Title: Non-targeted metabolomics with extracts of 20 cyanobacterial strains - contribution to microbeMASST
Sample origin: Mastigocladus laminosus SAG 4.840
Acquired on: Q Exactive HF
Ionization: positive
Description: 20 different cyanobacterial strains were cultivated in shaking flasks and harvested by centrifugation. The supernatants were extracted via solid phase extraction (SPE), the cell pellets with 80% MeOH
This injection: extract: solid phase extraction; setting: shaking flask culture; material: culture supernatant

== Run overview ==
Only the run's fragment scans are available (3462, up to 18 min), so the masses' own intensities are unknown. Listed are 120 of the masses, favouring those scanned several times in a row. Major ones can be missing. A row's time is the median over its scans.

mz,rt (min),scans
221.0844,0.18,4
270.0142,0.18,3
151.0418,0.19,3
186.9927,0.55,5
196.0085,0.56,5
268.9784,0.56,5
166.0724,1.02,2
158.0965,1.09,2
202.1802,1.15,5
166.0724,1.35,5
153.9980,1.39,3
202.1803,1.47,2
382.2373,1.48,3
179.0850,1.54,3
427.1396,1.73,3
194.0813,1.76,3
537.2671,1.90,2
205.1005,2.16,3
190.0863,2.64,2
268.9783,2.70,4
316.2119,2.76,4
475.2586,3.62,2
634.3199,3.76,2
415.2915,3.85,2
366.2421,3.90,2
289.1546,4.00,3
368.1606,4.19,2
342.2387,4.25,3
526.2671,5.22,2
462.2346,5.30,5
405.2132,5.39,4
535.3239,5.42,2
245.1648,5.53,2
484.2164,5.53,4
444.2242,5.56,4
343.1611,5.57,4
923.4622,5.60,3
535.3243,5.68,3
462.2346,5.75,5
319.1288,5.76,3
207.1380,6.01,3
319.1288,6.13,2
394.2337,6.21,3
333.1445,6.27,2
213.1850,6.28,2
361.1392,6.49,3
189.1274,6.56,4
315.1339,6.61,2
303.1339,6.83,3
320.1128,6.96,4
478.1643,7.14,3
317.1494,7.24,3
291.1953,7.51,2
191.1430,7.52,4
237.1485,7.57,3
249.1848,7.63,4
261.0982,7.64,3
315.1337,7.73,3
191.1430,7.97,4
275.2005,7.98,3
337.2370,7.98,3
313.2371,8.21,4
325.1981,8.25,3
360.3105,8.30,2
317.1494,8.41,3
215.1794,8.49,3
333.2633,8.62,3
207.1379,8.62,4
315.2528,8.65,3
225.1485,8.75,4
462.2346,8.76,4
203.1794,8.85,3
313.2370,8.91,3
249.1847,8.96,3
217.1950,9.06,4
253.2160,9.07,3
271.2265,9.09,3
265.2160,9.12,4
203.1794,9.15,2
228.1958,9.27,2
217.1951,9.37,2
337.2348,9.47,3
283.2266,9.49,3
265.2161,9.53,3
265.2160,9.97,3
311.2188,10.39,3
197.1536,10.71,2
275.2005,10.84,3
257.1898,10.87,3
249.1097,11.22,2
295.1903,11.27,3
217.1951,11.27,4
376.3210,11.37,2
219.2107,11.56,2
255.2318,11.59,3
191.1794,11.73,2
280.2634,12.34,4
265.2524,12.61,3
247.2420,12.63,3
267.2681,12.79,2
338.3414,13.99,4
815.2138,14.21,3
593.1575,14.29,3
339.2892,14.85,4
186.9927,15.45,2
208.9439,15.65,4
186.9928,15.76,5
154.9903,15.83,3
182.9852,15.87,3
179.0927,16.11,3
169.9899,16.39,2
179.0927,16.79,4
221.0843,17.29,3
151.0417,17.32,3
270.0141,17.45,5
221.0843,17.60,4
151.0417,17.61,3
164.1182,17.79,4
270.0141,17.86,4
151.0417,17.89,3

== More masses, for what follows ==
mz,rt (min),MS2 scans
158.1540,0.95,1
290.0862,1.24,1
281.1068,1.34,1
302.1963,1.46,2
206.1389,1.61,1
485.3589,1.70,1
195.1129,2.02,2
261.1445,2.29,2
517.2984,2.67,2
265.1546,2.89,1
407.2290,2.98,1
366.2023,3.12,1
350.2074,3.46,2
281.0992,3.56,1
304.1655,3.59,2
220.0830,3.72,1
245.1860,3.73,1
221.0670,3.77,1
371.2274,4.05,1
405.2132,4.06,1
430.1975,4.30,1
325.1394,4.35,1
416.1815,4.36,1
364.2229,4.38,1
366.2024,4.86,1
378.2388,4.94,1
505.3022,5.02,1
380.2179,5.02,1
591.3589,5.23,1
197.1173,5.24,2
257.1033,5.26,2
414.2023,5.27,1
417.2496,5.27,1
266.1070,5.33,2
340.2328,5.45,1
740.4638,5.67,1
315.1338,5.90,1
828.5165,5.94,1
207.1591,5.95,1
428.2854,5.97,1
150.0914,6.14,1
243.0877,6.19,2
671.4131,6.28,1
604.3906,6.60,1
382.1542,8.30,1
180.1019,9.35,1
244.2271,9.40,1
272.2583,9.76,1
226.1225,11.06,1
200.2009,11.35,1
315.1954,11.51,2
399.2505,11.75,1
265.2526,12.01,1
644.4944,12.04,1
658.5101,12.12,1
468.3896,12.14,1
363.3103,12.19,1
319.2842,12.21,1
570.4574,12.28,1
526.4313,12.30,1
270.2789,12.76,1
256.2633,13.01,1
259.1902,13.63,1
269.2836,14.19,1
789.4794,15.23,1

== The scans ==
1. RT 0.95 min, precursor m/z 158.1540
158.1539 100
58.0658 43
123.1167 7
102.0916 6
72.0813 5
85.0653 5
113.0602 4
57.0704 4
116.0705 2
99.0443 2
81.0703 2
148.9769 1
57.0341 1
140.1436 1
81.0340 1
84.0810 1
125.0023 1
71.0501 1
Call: [M+H]+ of C9H19NO, probably 2,2,6,6-Tetramethyl-4-piperidinol, CC1(C)CC(O)CC(C)(C)N1.
Possible structures for C9H19NO [M+H]+ (probability):
  2,2,6,6-Tetramethyl-4-piperidinol, CC1(C)CC(O)CC(C)(C)N1: 75%
  not listed: 25%
Fragment ions:
  57.0704 = C4H9+
  58.0658 = C3H8N+
  72.0813 = C4H10N+ (C5H10O lost)
  85.0653 = C5H9O+ (C4H11N lost)
  102.0916 = C5H12NO+ (C4H8 lost)
  123.1167 = C9H15+ (H2O + NH3 lost)
  158.1539 = precursor

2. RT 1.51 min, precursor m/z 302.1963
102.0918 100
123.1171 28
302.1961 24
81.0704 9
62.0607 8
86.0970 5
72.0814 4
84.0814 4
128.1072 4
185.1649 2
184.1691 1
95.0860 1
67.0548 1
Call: [M+H]+ of C15H27NO5; best candidate, uncertain: CC1(C)CC(OC(=O)CCC(=O)O)CC(C)(C)N1CCO.
Possible structures for C15H27NO5 [M+H]+ (probability):
  CC1(C)CC(OC(=O)CCC(=O)O)CC(C)(C)N1CCO: 70%
  not listed: 30%
Fragment ions:
  62.0607 = C2H8NO+
  72.0814 = C4H10N+
  81.0704 = C6H9+
  84.0814 = C5H10N+
  86.0970 = C5H12N+
  102.0918 = C5H12NO+
  123.1171 = C9H15+
  302.1961 = precursor

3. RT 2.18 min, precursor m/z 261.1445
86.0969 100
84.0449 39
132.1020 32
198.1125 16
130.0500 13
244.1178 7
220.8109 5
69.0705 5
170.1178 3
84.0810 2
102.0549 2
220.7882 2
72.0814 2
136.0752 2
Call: Putatively gamma-Glutamylleucine (C11H20N2O5, [M+H]+): CC(C)CC(NC(=O)CCC(N)C(=O)O)C(=O)O Stereochemistry is not determined.
Fragment ions:
  84.0449 = C4H6NO+
  86.0969 = C5H12N+
  102.0549 = C4H8NO2+
  130.0500 = C5H8NO3+
  132.1020 = C6H14NO2+
  170.1178 = C9H16NO2+ (C2H5NO3 lost)
  198.1125 = C10H16NO3+ (CH5NO2 lost)
  244.1178 = C11H18NO5+ (NH3 lost)

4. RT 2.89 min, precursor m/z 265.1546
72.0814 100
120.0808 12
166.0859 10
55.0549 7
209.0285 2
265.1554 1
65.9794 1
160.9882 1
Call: Likely Valylphenylalanine, CC(C)C(N)C(=O)NC(Cc1ccccc1)C(=O)O or a close isomer (C14H20N2O3, [M+H]+).
Fragment ions:
  55.0549 = C4H7+
  72.0814 = C4H10N+
  120.0808 = C8H10N+
  166.0859 = C9H12NO2+ (C5H9NO lost)
  265.1554 = precursor

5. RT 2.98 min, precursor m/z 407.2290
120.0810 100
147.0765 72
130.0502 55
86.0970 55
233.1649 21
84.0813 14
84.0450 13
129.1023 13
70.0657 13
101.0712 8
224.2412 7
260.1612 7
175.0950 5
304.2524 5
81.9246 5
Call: [M+H]+ of C20H30N4O5; a weak lead is Leu-Phe-Gln, CC(C)CC(N)C(=O)NC(Cc1ccccc1)C(=O)NC(CCC(N)=O)C(=O)O or something close to it.
Possible structures for C20H30N4O5 [M+H]+ (probability):
  Leu-Phe-Gln, CC(C)CC(N)C(=O)NC(Cc1ccccc1)C(=O)NC(CCC(N)=O)C(=O)O: 21%
  Ile-Phe-Gln, CCC(C)C(N)C(=O)NC(Cc1ccccc1)C(=O)NC(CCC(N)=O)C(=O)O: 18%
  not listed: 61%
Fragment ions:
  70.0657 = C4H8N+
  84.0450 = C4H6NO+
  84.0813 = C5H10N+
  86.0970 = C5H12N+
  101.0712 = C4H9N2O+
  120.0810 = C8H10N+
  129.1023 = C6H13N2O+
  130.0502 = C5H8NO3+
  147.0765 = C5H11N2O3+
  233.1649 = C14H21N2O+
  260.1612 = C11H22N3O4+

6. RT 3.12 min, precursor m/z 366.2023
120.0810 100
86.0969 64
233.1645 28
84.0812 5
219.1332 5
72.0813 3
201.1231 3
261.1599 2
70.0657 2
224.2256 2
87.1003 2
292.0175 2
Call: [M+H]+ of C18H27N3O5; a weak lead is Phe-Leu-Ser, CC(C)CC(NC(=O)C(N)Cc1ccccc1)C(=O)NC(CO)C(=O)O or something close to it.
Possible structures for C18H27N3O5 [M+H]+ (probability):
  Phe-Ile-Ser, CCC(C)C(NC(=O)C(N)Cc1ccccc1)C(=O)NC(CO)C(=O)O: 17%
  Phe-Leu-Ser, CC(C)CC(NC(=O)C(N)Cc1ccccc1)C(=O)NC(CO)C(=O)O: 17%
  Leu-Phe-Ser, CC(C)CC(N)C(=O)NC(Cc1ccccc1)C(=O)NC(CO)C(=O)O: 3%
  not listed: 63%
Fragment ions:
  84.0812 = C5H10N+
  86.0969 = C5H12N+
  120.0810 = C8H10N+
  233.1645 = C14H21N2O+

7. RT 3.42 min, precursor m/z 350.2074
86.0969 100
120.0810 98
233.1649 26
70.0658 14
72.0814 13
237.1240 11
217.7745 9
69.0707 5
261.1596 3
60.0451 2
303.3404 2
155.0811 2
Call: [M+H]+ of C18H27N3O4; a weak lead is Phe-Ile-Ala, CCC(C)C(NC(=O)C(N)Cc1ccccc1)C(=O)NC(C)C(=O)O or something close to it.
Possible structures for C18H27N3O4 [M+H]+ (probability):
  Phe-Ile-Ala, CCC(C)C(NC(=O)C(N)Cc1ccccc1)C(=O)NC(C)C(=O)O: 6%
  Leu-Phe-Ala, CC(C)CC(N)C(=O)NC(Cc1ccccc1)C(=O)NC(C)C(=O)O: 6%
  Ile-Phe-Ala, CCC(C)C(N)C(=O)NC(Cc1ccccc1)C(=O)NC(C)C(=O)O: 4%
  Phe-Ala-Ile, CCC(C)C(NC(=O)C(C)NC(=O)C(N)Cc1ccccc1)C(=O)O: 3%
  not listed: 81%
Fragment ions:
  69.0707 = C5H9+
  70.0658 = C4H8N+
  72.0814 = C4H10N+
  86.0969 = C5H12N+
  120.0810 = C8H10N+
  233.1649 = C14H21N2O+
  237.1240 = C12H17N2O3+

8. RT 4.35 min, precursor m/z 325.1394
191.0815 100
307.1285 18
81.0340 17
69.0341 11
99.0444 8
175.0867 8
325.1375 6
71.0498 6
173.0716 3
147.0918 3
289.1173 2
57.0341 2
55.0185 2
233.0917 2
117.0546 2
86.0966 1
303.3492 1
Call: [M+H]+ of C15H20N2O6, probably Quinoxalinedione + 2Methyl +, Cc1cc2[nH]c(=O)c(=O)n(CC(O)C(O)C(O)CO)c2cc1C.
Possible structures for C15H20N2O6 [M+H]+ (probability):
  Quinoxalinedione + 2Methyl +, Cc1cc2[nH]c(=O)c(=O)n(CC(O)C(O)C(O)CO)c2cc1C: 72%
  not listed: 28%
Fragment ions:
  69.0341 = C4H5O+
  71.0498 = C4H7O+
  81.0340 = C5H5O+
  99.0444 = C5H7O2+
  175.0867 = C10H11N2O+
  191.0815 = C10H11N2O2+ from *n1c(=O)c(=O)[nH]c2cc(C)c(C)cc21
  325.1375 = precursor

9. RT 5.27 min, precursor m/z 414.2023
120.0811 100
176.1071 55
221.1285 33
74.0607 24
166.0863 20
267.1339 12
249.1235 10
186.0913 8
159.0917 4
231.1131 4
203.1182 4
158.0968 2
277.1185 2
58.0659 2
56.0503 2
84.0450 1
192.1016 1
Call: Likely Phe-Thr-Phe, CC(O)C(NC(=O)C(N)Cc1ccccc1)C(=O)NC(Cc1ccccc1)C(=O)O or a close isomer (C22H27N3O5, [M+H]+). Class: Polypeptides.
Fragment ions:
  74.0607 = C3H8NO+
  120.0811 = C8H10N+
  159.0917 = C10H11N2+
  166.0863 = C9H12NO2+
  176.1071 = C11H14NO+
  186.0913 = C12H12NO+
  221.1285 = C12H17N2O2+
  249.1235 = C13H17N2O3+
  267.1339 = C13H19N2O4+

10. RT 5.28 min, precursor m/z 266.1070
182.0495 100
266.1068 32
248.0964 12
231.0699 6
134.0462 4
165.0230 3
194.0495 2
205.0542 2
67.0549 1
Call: [M+H]+ of C11H15N5OS, probably CSc1nc(NCC=C(C)CO)c2[nH]cnc2n1.
Possible structures for C11H15N5OS [M+H]+ (probability):
  CSc1nc(NCC=C(C)CO)c2[nH]cnc2n1: 80%
  not listed: 20%
Fragment ions:
  182.0495 = C6H8N5S+ from *Nc1nc(SC)nc2nc[nH]c12
  231.0699 = C11H11N4S+ (H2O + NH3 lost)
  248.0964 = C11H14N5S+ (H2O lost)
  266.1068 = precursor

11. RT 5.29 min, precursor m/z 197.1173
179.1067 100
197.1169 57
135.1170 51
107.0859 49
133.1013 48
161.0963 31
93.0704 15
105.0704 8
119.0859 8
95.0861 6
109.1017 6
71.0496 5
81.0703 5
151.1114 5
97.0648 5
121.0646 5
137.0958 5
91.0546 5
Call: Neutral formula C11H16O3 ([M+H]+); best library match Loliolide, SMILES CC1(C)CC(O)CC2(C)OC(=O)C=C12. No standard was run, so an isomer is possible.
Fragment ions:
  81.0703 = C6H9+
  91.0546 = C7H7+
  93.0704 = C7H9+
  95.0861 = C7H11+
  105.0704 = C8H9+ (C3H8O3 lost)
  107.0859 = C8H11+ (C3H6O3 lost)
  109.1017 = C8H13+ (C3H4O3 lost)
  119.0859 = C9H11+ (C2H6O3 lost)
  121.0646 = C8H9O+ (C3H8O2 lost)
  133.1013 = C10H13+ (CH2O2 + H2O lost)
  135.1170 = C10H15+ (CH2O3 lost)
  137.0958 = C9H13O+ (C2H4O2 lost)
  151.1114 = C10H15O+ (CH2O2 lost)
  161.0963 = C11H13O+ (2 H2O lost)
  179.1067 = C11H15O2+ (H2O lost)
  197.1169 = precursor

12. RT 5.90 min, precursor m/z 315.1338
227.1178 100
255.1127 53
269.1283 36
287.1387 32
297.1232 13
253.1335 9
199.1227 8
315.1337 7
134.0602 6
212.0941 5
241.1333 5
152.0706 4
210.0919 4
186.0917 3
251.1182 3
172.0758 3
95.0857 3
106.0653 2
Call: [M+H]+ of C17H18N2O4; a weak lead is C=CC1=C(C)C(=O)NC1=Cc1[nH]c(C=O)c(CCC(=O)O)c1C or something close to it. Class: Tetrapyrroles and derivatives.
Possible structures for C17H18N2O4 [M+H]+ (probability):
  C=CC1=C(C)C(=O)NC1=Cc1[nH]c(C=O)c(CCC(=O)O)c1C: 23%
  C=CC1=C(C)C(=Cc2[nH]c(C=O)c(CCC(=O)O)c2C)NC1=O: 23%
  not listed: 54%
Fragment ions:
  134.0602 = C8H8NO+
  152.0706 = C8H10NO2+
  199.1227 = C13H15N2+
  227.1178 = C14H15N2O+ (C3H4O3 lost)
  241.1333 = C15H17N2O+ (C2H2O3 lost)
  253.1335 = C16H17N2O+ (CH2O3 lost)
  255.1127 = C15H15N2O2+ (C2H4O2 lost)
  269.1283 = C16H17N2O2+ (CH2O2 lost)
  297.1232 = C17H17N2O3+ (H2O lost)
  315.1337 = precursor

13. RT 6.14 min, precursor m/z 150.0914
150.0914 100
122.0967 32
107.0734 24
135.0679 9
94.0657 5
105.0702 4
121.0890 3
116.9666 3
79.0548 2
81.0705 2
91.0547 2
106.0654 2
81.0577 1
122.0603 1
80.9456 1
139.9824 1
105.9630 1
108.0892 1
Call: Tentative: 4-(Dimethylamino)benzaldehyde (C9H11NO, [M+H]+), CN(C)c1ccc(C=O)cc1, or a close isomer. Ambiguous: N-(2,4-Dimethylphenyl)formamide (Cc1ccc(NC=O)c(C)c1) fits too.
Fragment ions:
  106.0654 = C7H8N+ (C2H4O lost)
  107.0734 = C7H9N+•
  121.0890 = C8H11N+•
  122.0967 = C8H12N+ (CO lost)
  135.0679 = C8H9NO+•
  150.0914 = precursor

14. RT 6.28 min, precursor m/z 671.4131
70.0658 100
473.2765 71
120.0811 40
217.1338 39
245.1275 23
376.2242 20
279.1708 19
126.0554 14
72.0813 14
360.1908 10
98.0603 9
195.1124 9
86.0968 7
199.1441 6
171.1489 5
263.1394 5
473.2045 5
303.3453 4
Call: [M+H]+ of C35H54N6O7; a weak lead is CC(C)CC(NC(=O)C(Cc1ccccc1)NC(=O)C1CCCN1C(=O)C1CCCN1C(=O)C(NC(=O)C(N)C(C)C)C(C)C)C(=O)O or something close to it.
Fragment ions:
  70.0658 = C4H8N+
  72.0813 = C4H10N+
  86.0968 = C5H12N+
  98.0603 = C5H8NO+
  120.0811 = C8H10N+
  126.0554 = C6H8NO2+
  171.1489 = C9H19N2O+
  199.1441 = C10H19N2O2+
  217.1338 = C13H17N2O+
  245.1275 = C12H15N5O+•
  263.1394 = C14H19N2O3+
  279.1708 = C15H23N2O3+
  376.2242 = C20H30N3O4+
  473.2045 = C23H29N4O7+
  473.2765 = C25H37N4O5+

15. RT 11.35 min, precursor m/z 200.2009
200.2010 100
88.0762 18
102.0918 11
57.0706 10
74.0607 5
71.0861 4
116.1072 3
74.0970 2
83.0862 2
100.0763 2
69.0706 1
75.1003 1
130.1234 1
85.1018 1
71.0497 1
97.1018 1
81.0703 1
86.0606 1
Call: Likely Dodecanamide, CCCCCCCCCCCC(N)=O or a close isomer (C12H25NO, [M+H]+).
Fragment ions:
  57.0706 = C4H9+
  69.0706 = C5H9+
  71.0497 = C4H7O+
  71.0861 = C5H11+
  74.0607 = C3H8NO+
  74.0970 = C4H12N+
  83.0862 = C6H11+
  85.1018 = C6H13+
  88.0762 = C4H10NO+
  97.1018 = C7H13+
  100.0763 = C5H10NO+
  102.0918 = C5H12NO+ (C7H14 lost)
  116.1072 = C6H14NO+ (C6H12 lost)
  130.1234 = C7H16NO+ (C5H10 lost)
  200.2010 = precursor

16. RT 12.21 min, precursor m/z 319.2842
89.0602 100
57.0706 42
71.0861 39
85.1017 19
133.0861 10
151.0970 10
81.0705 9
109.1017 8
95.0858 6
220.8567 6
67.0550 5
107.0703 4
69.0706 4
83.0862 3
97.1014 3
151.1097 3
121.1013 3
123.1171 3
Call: Putatively Triethylene Glycol Monododecyl Ether (C18H38O4, [M+H]+): CCCCCCCCCCCCOCCOCCOCCO Chain, branch and double-bond positions are not determined.
Fragment ions:
  57.0706 = C4H9+
  71.0861 = C5H11+
  85.1017 = C6H13+
  97.1014 = C7H13+
  107.0703 = C4H11O3+
  151.0970 = C6H15O4+

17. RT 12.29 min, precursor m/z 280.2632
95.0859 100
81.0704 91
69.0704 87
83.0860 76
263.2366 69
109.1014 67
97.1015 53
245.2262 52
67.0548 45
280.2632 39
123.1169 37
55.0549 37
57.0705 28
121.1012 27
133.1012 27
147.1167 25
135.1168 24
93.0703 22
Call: Tentatively the lipid FA 18:2 amide (C18H33NO, [M+H]+).
Fragment ions:
  55.0549 = C4H7+
  57.0705 = C4H9+
  67.0548 = C5H7+
  69.0704 = C5H9+
  81.0704 = C6H9+
  83.0860 = C6H11+
  93.0703 = C7H9+
  95.0859 = C7H11+
  97.1015 = C7H13+
  109.1014 = C8H13+
  121.1012 = C9H13+
  123.1169 = C9H15+
  133.1012 = C10H13+
  135.1168 = C10H15+
  147.1167 = C11H15+
  245.2262 = C18H29+ (H2O + NH3 lost)
  280.2632 = precursor

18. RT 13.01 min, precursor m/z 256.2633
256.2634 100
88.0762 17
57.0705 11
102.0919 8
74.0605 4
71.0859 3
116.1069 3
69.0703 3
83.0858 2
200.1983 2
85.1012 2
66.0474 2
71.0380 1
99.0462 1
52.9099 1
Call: Likely Palmitamide, CCCCCCCCCCCCCCCC(N)=O or a close isomer (C16H33NO, [M+H]+).
Fragment ions:
  57.0705 = C4H9+
  69.0703 = C5H9+
  71.0859 = C5H11+
  74.0605 = C3H8NO+
  83.0858 = C6H11+
  85.1012 = C6H13+
  88.0762 = C4H10NO+
  102.0919 = C5H12NO+
  116.1069 = C6H14NO+
  256.2634 = precursor

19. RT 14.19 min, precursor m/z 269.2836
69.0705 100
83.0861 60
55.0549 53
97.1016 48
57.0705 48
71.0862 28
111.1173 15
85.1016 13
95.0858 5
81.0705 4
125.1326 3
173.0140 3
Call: Tentatively the lipid FOH 18:1 (C18H36O, [M+H]+).
Fragment ions:
  55.0549 = C4H7+
  57.0705 = C4H9+
  69.0705 = C5H9+
  71.0862 = C5H11+
  81.0705 = C6H9+
  83.0861 = C6H11+
  85.1016 = C6H13+
  95.0858 = C7H11+
  97.1016 = C7H13+
  111.1173 = C8H15+

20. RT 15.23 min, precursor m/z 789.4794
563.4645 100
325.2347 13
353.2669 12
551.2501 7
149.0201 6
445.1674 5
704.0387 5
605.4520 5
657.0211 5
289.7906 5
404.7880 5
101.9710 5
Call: Tentatively the lipid SQDG 30:0 (C39H74O12S, [M+Na]+).
Fragment ions:
  353.2669 = C19H38NaO4+
  551.2501 = C23H44NaO11S+

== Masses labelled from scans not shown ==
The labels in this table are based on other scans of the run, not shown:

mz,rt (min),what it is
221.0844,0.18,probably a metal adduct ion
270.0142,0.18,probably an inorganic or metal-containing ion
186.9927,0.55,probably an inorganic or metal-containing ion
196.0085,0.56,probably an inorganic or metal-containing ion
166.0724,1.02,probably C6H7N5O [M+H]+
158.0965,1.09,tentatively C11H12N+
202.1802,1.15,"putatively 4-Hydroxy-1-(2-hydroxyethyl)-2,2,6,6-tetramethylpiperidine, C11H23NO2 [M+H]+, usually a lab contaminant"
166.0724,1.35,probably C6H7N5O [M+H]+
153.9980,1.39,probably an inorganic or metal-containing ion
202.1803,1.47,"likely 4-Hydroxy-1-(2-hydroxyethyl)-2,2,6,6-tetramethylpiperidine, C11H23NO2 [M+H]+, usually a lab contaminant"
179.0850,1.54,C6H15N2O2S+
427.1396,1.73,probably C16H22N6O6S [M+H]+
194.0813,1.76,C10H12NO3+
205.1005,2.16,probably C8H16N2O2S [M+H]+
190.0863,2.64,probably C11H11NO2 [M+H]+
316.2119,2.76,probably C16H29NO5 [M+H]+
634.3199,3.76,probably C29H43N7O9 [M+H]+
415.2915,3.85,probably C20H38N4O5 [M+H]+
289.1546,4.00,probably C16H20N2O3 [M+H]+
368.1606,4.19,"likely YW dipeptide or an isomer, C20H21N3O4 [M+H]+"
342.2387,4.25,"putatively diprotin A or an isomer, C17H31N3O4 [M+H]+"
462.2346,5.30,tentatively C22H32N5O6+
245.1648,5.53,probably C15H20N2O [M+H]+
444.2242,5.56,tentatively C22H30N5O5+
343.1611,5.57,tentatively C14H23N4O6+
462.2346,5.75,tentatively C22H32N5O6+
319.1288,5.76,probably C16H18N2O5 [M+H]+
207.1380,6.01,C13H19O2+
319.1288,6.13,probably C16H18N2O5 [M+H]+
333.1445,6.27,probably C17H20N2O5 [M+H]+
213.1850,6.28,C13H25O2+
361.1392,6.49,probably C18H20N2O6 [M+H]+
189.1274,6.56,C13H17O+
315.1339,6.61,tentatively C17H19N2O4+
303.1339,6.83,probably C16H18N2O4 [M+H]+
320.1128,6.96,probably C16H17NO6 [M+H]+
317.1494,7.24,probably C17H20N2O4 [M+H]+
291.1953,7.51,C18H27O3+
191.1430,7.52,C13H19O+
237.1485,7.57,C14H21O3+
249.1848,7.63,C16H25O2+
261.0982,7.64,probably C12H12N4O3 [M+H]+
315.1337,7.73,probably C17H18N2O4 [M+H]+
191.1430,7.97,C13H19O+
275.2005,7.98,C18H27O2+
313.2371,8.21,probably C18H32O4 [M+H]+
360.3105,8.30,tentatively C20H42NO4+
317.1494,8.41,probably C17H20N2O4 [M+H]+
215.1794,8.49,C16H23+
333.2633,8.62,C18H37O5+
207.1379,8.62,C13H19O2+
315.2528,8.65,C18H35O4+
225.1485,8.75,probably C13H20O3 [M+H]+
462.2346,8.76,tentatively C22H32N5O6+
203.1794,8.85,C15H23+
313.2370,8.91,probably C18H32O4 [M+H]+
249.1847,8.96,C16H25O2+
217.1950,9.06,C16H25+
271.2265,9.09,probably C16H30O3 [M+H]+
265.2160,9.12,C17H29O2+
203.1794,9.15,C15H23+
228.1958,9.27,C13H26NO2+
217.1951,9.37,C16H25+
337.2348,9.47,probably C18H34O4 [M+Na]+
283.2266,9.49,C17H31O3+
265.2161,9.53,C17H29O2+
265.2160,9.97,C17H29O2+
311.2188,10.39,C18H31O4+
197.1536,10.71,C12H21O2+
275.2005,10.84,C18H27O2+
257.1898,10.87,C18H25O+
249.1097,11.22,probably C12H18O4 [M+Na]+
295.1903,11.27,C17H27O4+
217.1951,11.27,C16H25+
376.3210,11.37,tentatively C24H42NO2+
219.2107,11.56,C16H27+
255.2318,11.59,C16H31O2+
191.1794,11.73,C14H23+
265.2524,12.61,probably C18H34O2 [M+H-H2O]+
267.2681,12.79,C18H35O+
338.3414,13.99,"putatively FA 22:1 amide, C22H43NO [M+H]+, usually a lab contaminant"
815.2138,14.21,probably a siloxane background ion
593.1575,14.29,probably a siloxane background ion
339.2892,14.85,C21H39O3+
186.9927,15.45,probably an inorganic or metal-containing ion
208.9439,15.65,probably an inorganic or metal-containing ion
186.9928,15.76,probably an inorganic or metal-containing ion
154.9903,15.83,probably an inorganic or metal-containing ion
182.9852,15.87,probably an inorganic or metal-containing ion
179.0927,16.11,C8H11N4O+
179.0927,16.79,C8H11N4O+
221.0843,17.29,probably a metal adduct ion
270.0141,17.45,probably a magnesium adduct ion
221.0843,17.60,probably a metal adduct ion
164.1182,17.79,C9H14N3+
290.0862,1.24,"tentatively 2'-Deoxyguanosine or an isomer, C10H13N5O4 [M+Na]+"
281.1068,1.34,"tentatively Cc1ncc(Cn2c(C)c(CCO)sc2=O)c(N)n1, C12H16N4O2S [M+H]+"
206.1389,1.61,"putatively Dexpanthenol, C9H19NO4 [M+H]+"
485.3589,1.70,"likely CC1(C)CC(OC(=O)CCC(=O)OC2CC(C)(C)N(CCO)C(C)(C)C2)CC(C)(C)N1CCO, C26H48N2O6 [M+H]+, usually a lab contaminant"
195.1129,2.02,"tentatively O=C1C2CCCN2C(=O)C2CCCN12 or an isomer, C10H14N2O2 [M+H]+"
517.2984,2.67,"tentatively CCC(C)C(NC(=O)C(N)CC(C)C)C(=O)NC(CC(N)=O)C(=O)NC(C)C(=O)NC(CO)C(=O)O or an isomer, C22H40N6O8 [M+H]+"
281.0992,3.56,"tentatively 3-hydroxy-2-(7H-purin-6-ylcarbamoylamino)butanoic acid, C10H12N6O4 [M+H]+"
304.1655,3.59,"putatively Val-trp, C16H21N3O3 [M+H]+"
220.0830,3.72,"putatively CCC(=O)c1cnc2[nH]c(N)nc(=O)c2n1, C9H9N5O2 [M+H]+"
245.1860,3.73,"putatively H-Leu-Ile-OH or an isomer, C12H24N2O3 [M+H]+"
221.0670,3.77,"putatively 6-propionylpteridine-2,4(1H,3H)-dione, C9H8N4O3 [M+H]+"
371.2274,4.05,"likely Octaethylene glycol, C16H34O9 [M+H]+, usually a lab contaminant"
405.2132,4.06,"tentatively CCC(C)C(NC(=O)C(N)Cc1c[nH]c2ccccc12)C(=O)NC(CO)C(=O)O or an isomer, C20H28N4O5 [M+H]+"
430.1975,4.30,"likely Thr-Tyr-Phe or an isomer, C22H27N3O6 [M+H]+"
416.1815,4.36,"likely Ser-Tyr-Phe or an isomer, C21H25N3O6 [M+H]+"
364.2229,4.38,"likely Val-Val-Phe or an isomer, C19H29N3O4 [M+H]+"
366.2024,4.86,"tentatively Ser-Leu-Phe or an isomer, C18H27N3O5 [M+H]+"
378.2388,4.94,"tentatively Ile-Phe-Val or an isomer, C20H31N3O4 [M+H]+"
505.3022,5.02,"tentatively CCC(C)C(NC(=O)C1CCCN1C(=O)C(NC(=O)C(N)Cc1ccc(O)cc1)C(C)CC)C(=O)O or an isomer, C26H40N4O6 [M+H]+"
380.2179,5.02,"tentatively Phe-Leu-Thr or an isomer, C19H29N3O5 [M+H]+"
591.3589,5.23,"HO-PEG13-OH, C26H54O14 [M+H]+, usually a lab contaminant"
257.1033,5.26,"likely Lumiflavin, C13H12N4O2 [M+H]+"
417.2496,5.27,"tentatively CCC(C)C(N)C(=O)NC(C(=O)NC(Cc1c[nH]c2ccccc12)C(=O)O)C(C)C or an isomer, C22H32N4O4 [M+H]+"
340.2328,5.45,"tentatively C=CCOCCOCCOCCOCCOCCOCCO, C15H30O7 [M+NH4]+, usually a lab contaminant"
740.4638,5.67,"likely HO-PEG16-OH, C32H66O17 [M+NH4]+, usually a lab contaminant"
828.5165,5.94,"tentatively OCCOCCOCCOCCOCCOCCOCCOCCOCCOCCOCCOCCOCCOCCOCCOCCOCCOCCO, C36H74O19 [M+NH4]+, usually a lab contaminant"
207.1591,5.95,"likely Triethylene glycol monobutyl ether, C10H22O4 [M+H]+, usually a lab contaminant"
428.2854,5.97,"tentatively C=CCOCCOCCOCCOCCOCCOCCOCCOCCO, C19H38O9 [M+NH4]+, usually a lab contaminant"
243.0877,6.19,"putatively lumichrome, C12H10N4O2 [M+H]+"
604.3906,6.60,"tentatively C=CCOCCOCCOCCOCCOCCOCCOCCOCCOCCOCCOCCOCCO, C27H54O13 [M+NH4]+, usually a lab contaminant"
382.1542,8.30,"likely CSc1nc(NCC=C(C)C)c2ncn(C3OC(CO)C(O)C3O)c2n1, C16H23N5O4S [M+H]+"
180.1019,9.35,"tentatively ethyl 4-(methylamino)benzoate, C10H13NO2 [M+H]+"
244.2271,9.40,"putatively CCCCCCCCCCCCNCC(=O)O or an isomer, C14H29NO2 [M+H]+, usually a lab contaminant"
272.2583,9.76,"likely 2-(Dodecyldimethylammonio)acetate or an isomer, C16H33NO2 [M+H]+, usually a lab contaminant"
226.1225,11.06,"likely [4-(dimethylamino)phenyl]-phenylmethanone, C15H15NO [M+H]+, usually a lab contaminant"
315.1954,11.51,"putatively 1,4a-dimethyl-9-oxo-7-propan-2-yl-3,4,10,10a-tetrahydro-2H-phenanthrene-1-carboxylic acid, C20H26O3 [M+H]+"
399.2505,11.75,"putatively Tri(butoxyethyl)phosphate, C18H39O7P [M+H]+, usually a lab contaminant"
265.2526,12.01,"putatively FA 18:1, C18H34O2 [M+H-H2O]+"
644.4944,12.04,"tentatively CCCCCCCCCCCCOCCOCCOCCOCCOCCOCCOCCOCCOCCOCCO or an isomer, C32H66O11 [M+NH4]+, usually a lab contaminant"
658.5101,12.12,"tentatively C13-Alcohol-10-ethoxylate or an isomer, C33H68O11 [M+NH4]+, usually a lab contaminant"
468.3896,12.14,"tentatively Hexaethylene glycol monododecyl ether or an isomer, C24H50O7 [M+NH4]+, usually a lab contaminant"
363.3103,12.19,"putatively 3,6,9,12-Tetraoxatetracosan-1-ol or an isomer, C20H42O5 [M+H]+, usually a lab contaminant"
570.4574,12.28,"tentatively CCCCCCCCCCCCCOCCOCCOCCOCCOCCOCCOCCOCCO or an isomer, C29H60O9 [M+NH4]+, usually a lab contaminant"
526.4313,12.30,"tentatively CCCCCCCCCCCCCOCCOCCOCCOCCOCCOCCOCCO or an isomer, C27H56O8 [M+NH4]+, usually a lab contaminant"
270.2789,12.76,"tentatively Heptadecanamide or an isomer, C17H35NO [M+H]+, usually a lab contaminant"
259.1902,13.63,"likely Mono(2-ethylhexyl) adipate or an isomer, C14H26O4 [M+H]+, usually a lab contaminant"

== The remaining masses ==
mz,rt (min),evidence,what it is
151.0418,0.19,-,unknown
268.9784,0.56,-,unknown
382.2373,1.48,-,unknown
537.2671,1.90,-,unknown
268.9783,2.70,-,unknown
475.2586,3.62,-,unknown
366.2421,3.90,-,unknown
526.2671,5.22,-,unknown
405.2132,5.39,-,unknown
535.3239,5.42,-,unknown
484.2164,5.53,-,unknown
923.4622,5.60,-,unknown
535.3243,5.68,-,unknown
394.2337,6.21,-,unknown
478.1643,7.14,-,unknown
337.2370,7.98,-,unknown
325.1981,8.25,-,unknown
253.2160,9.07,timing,probably [M+H-H2O]+ of the molecule that gives 271.2265 (C16H30O3)
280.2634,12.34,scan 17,"tentatively FA 18:2 amide, C18H33NO [M+H]+"
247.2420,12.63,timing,probably [M+H-2H2O]+ of the molecule that gives 265.2524 (C18H34O2)
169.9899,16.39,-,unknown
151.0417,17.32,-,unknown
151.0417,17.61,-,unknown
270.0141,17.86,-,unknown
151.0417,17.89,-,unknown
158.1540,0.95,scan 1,"likely 2,2,6,6-Tetramethyl-4-piperidinol, C9H19NO [M+H]+, usually a lab contaminant"
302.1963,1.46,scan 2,"tentatively CC1(C)CC(OC(=O)CCC(=O)O)CC(C)(C)N1CCO, C15H27NO5 [M+H]+, usually a lab contaminant"
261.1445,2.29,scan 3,"putatively gamma-Glutamylleucine or an isomer, C11H20N2O5 [M+H]+"
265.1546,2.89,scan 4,"likely Valylphenylalanine or an isomer, C14H20N2O3 [M+H]+"
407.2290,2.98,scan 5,"tentatively Leu-Phe-Gln or an isomer, C20H30N4O5 [M+H]+"
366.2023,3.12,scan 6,"tentatively Phe-Leu-Ser or an isomer, C18H27N3O5 [M+H]+"
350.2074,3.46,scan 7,"tentatively Phe-Ile-Ala or an isomer, C18H27N3O4 [M+H]+"
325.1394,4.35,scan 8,"likely Quinoxalinedione + 2Methyl +, C15H20N2O6 [M+H]+"
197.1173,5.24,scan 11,"putatively Loliolide, C11H16O3 [M+H]+"
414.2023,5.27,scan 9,"likely Phe-Thr-Phe or an isomer, C22H27N3O5 [M+H]+"
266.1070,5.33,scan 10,"likely CSc1nc(NCC=C(C)CO)c2[nH]cnc2n1, C11H15N5OS [M+H]+"
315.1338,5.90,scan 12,"tentatively C=CC1=C(C)C(=O)NC1=Cc1[nH]c(C=O)c(CCC(=O)O)c1C or an isomer, C17H18N2O4 [M+H]+"
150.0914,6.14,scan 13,"tentatively 4-(Dimethylamino)benzaldehyde or an isomer, C9H11NO [M+H]+, usually a lab contaminant"
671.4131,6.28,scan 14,"tentatively CC(C)CC(NC(=O)C(Cc1ccccc1)NC(=O)C1CCCN1C(=O)C1CCCN1C(=O)C(NC(=O)C(N)C(C)C)C(C)C)C(=O)O or an isomer, C35H54N6O7 [M+H]+"
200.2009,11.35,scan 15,"likely Dodecanamide or an isomer, C12H25NO [M+H]+, usually a lab contaminant"
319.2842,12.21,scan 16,"putatively Triethylene Glycol Monododecyl Ether or an isomer, C18H38O4 [M+H]+, usually a lab contaminant"
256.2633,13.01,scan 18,"likely Palmitamide or an isomer, C16H33NO [M+H]+, usually a lab contaminant"
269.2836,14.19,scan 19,"tentatively FOH 18:1, C18H36O [M+H]+"
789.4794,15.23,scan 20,"tentatively SQDG 30:0, C39H74O12S [M+Na]+"

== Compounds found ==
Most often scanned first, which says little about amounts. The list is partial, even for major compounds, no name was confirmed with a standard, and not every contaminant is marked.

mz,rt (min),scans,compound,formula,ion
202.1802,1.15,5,"putatively 4-Hydroxy-1-(2-hydroxyethyl)-2,2,6,6-tetramethylpiperidine, usually a lab contaminant",C11H23NO2,[M+H]+
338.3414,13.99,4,"putatively FA 22:1 amide, usually a lab contaminant",C22H43NO,[M+H]+
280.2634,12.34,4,tentatively FA 18:2 amide,C18H33NO,[M+H]+
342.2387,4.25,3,putatively diprotin A or an isomer,C17H31N3O4,[M+H]+
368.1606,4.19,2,likely YW dipeptide or an isomer,C20H21N3O4,[M+H]+
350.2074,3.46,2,tentatively Phe-Ile-Ala or an isomer,C18H27N3O4,[M+H]+
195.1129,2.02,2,tentatively O=C1C2CCCN2C(=O)C2CCCN12 or an isomer,C10H14N2O2,[M+H]+
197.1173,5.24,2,putatively Loliolide,C11H16O3,[M+H]+
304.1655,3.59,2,putatively Val-trp,C16H21N3O3,[M+H]+
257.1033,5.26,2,likely Lumiflavin,C13H12N4O2,[M+H]+
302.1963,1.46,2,"tentatively CC1(C)CC(OC(=O)CCC(=O)O)CC(C)(C)N1CCO, usually a lab contaminant",C15H27NO5,[M+H]+
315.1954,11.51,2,"putatively 1,4a-dimethyl-9-oxo-7-propan-2-yl-3,4,10,10a-tetrahydro-2H-phenanthrene-1-carboxylic acid",C20H26O3,[M+H]+
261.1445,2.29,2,putatively gamma-Glutamylleucine or an isomer,C11H20N2O5,[M+H]+
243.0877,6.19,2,putatively lumichrome,C12H10N4O2,[M+H]+
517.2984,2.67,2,tentatively CCC(C)C(NC(=O)C(N)CC(C)C)C(=O)NC(CC(N)=O)C(=O)NC(C)C(=O)NC(CO)C(=O)O or an isomer,C22H40N6O8,[M+H]+
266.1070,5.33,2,likely CSc1nc(NCC=C(C)CO)c2[nH]cnc2n1,C11H15N5OS,[M+H]+
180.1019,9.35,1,tentatively ethyl 4-(methylamino)benzoate,C10H13NO2,[M+H]+
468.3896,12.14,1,"tentatively Hexaethylene glycol monododecyl ether or an isomer, usually a lab contaminant",C24H50O7,[M+NH4]+
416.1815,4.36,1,likely Ser-Tyr-Phe or an isomer,C21H25N3O6,[M+H]+
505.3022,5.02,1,tentatively CCC(C)C(NC(=O)C1CCCN1C(=O)C(NC(=O)C(N)Cc1ccc(O)cc1)C(C)CC)C(=O)O or an isomer,C26H40N4O6,[M+H]+
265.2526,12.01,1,putatively FA 18:1,C18H34O2,[M+H-H2O]+
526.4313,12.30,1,"tentatively CCCCCCCCCCCCCOCCOCCOCCOCCOCCOCCOCCO or an isomer, usually a lab contaminant",C27H56O8,[M+NH4]+
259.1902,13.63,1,"likely Mono(2-ethylhexyl) adipate or an isomer, usually a lab contaminant",C14H26O4,[M+H]+
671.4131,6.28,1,tentatively CC(C)CC(NC(=O)C(Cc1ccccc1)NC(=O)C1CCCN1C(=O)C1CCCN1C(=O)C(NC(=O)C(N)C(C)C)C(C)C)C(=O)O or an isomer,C35H54N6O7,[M+H]+
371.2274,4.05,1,"likely Octaethylene glycol, usually a lab contaminant",C16H34O9,[M+H]+
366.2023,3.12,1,tentatively Phe-Leu-Ser or an isomer,C18H27N3O5,[M+H]+
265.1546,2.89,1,likely Valylphenylalanine or an isomer,C14H20N2O3,[M+H]+
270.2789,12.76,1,"tentatively Heptadecanamide or an isomer, usually a lab contaminant",C17H35NO,[M+H]+
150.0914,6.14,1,"tentatively 4-(Dimethylamino)benzaldehyde or an isomer, usually a lab contaminant",C9H11NO,[M+H]+
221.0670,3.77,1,"putatively 6-propionylpteridine-2,4(1H,3H)-dione",C9H8N4O3,[M+H]+
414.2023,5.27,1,likely Phe-Thr-Phe or an isomer,C22H27N3O5,[M+H]+
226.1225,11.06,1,"likely [4-(dimethylamino)phenyl]-phenylmethanone, usually a lab contaminant",C15H15NO,[M+H]+
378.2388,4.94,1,tentatively Ile-Phe-Val or an isomer,C20H31N3O4,[M+H]+
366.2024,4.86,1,tentatively Ser-Leu-Phe or an isomer,C18H27N3O5,[M+H]+
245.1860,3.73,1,putatively H-Leu-Ile-OH or an isomer,C12H24N2O3,[M+H]+
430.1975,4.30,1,likely Thr-Tyr-Phe or an isomer,C22H27N3O6,[M+H]+
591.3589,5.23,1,"HO-PEG13-OH, usually a lab contaminant",C26H54O14,[M+H]+
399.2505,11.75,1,"putatively Tri(butoxyethyl)phosphate, usually a lab contaminant",C18H39O7P,[M+H]+
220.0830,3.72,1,putatively CCC(=O)c1cnc2[nH]c(N)nc(=O)c2n1,C9H9N5O2,[M+H]+
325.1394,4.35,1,likely Quinoxalinedione + 2Methyl +,C15H20N2O6,[M+H]+
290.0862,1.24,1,tentatively 2'-Deoxyguanosine or an isomer,C10H13N5O4,[M+Na]+
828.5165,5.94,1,"tentatively OCCOCCOCCOCCOCCOCCOCCOCCOCCOCCOCCOCCOCCOCCOCCOCCOCCOCCO, usually a lab contaminant",C36H74O19,[M+NH4]+
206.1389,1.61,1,putatively Dexpanthenol,C9H19NO4,[M+H]+
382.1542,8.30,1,likely CSc1nc(NCC=C(C)C)c2ncn(C3OC(CO)C(O)C3O)c2n1,C16H23N5O4S,[M+H]+
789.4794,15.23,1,tentatively SQDG 30:0,C39H74O12S,[M+Na]+
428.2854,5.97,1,"tentatively C=CCOCCOCCOCCOCCOCCOCCOCCOCCO, usually a lab contaminant",C19H38O9,[M+NH4]+
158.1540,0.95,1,"likely 2,2,6,6-Tetramethyl-4-piperidinol, usually a lab contaminant",C9H19NO,[M+H]+
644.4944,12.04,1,"tentatively CCCCCCCCCCCCOCCOCCOCCOCCOCCOCCOCCOCCOCCOCCO or an isomer, usually a lab contaminant",C32H66O11,[M+NH4]+
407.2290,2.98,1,tentatively Leu-Phe-Gln or an isomer,C20H30N4O5,[M+H]+
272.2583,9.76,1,"likely 2-(Dodecyldimethylammonio)acetate or an isomer, usually a lab contaminant",C16H33NO2,[M+H]+
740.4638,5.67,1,"likely HO-PEG16-OH, usually a lab contaminant",C32H66O17,[M+NH4]+
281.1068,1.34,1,tentatively Cc1ncc(Cn2c(C)c(CCO)sc2=O)c(N)n1,C12H16N4O2S,[M+H]+
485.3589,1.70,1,"likely CC1(C)CC(OC(=O)CCC(=O)OC2CC(C)(C)N(CCO)C(C)(C)C2)CC(C)(C)N1CCO, usually a lab contaminant",C26H48N2O6,[M+H]+
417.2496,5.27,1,tentatively CCC(C)C(N)C(=O)NC(C(=O)NC(Cc1c[nH]c2ccccc12)C(=O)O)C(C)C or an isomer,C22H32N4O4,[M+H]+
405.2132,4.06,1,tentatively CCC(C)C(NC(=O)C(N)Cc1c[nH]c2ccccc12)C(=O)NC(CO)C(=O)O or an isomer,C20H28N4O5,[M+H]+
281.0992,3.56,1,tentatively 3-hydroxy-2-(7H-purin-6-ylcarbamoylamino)butanoic acid,C10H12N6O4,[M+H]+
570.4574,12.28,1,"tentatively CCCCCCCCCCCCCOCCOCCOCCOCCOCCOCCOCCOCCO or an isomer, usually a lab contaminant",C29H60O9,[M+NH4]+
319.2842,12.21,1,"putatively Triethylene Glycol Monododecyl Ether or an isomer, usually a lab contaminant",C18H38O4,[M+H]+
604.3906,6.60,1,"tentatively C=CCOCCOCCOCCOCCOCCOCCOCCOCCOCCOCCOCCOCCO, usually a lab contaminant",C27H54O13,[M+NH4]+
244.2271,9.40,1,"putatively CCCCCCCCCCCCNCC(=O)O or an isomer, usually a lab contaminant",C14H29NO2,[M+H]+
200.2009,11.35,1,"likely Dodecanamide or an isomer, usually a lab contaminant",C12H25NO,[M+H]+
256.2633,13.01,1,"likely Palmitamide or an isomer, usually a lab contaminant",C16H33NO,[M+H]+
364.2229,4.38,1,likely Val-Val-Phe or an isomer,C19H29N3O4,[M+H]+
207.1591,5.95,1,"likely Triethylene glycol monobutyl ether, usually a lab contaminant",C10H22O4,[M+H]+
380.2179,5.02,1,tentatively Phe-Leu-Thr or an isomer,C19H29N3O5,[M+H]+
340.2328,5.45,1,"tentatively C=CCOCCOCCOCCOCCOCCOCCO, usually a lab contaminant",C15H30O7,[M+NH4]+
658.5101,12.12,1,"tentatively C13-Alcohol-10-ethoxylate or an isomer, usually a lab contaminant",C33H68O11,[M+NH4]+
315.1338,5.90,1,tentatively C=CC1=C(C)C(=O)NC1=Cc1[nH]c(C=O)c(CCC(=O)O)c1C or an isomer,C17H18N2O4,[M+H]+
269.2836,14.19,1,tentatively FOH 18:1,C18H36O,[M+H]+
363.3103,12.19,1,"putatively 3,6,9,12-Tetraoxatetracosan-1-ol or an isomer, usually a lab contaminant",C20H42O5,[M+H]+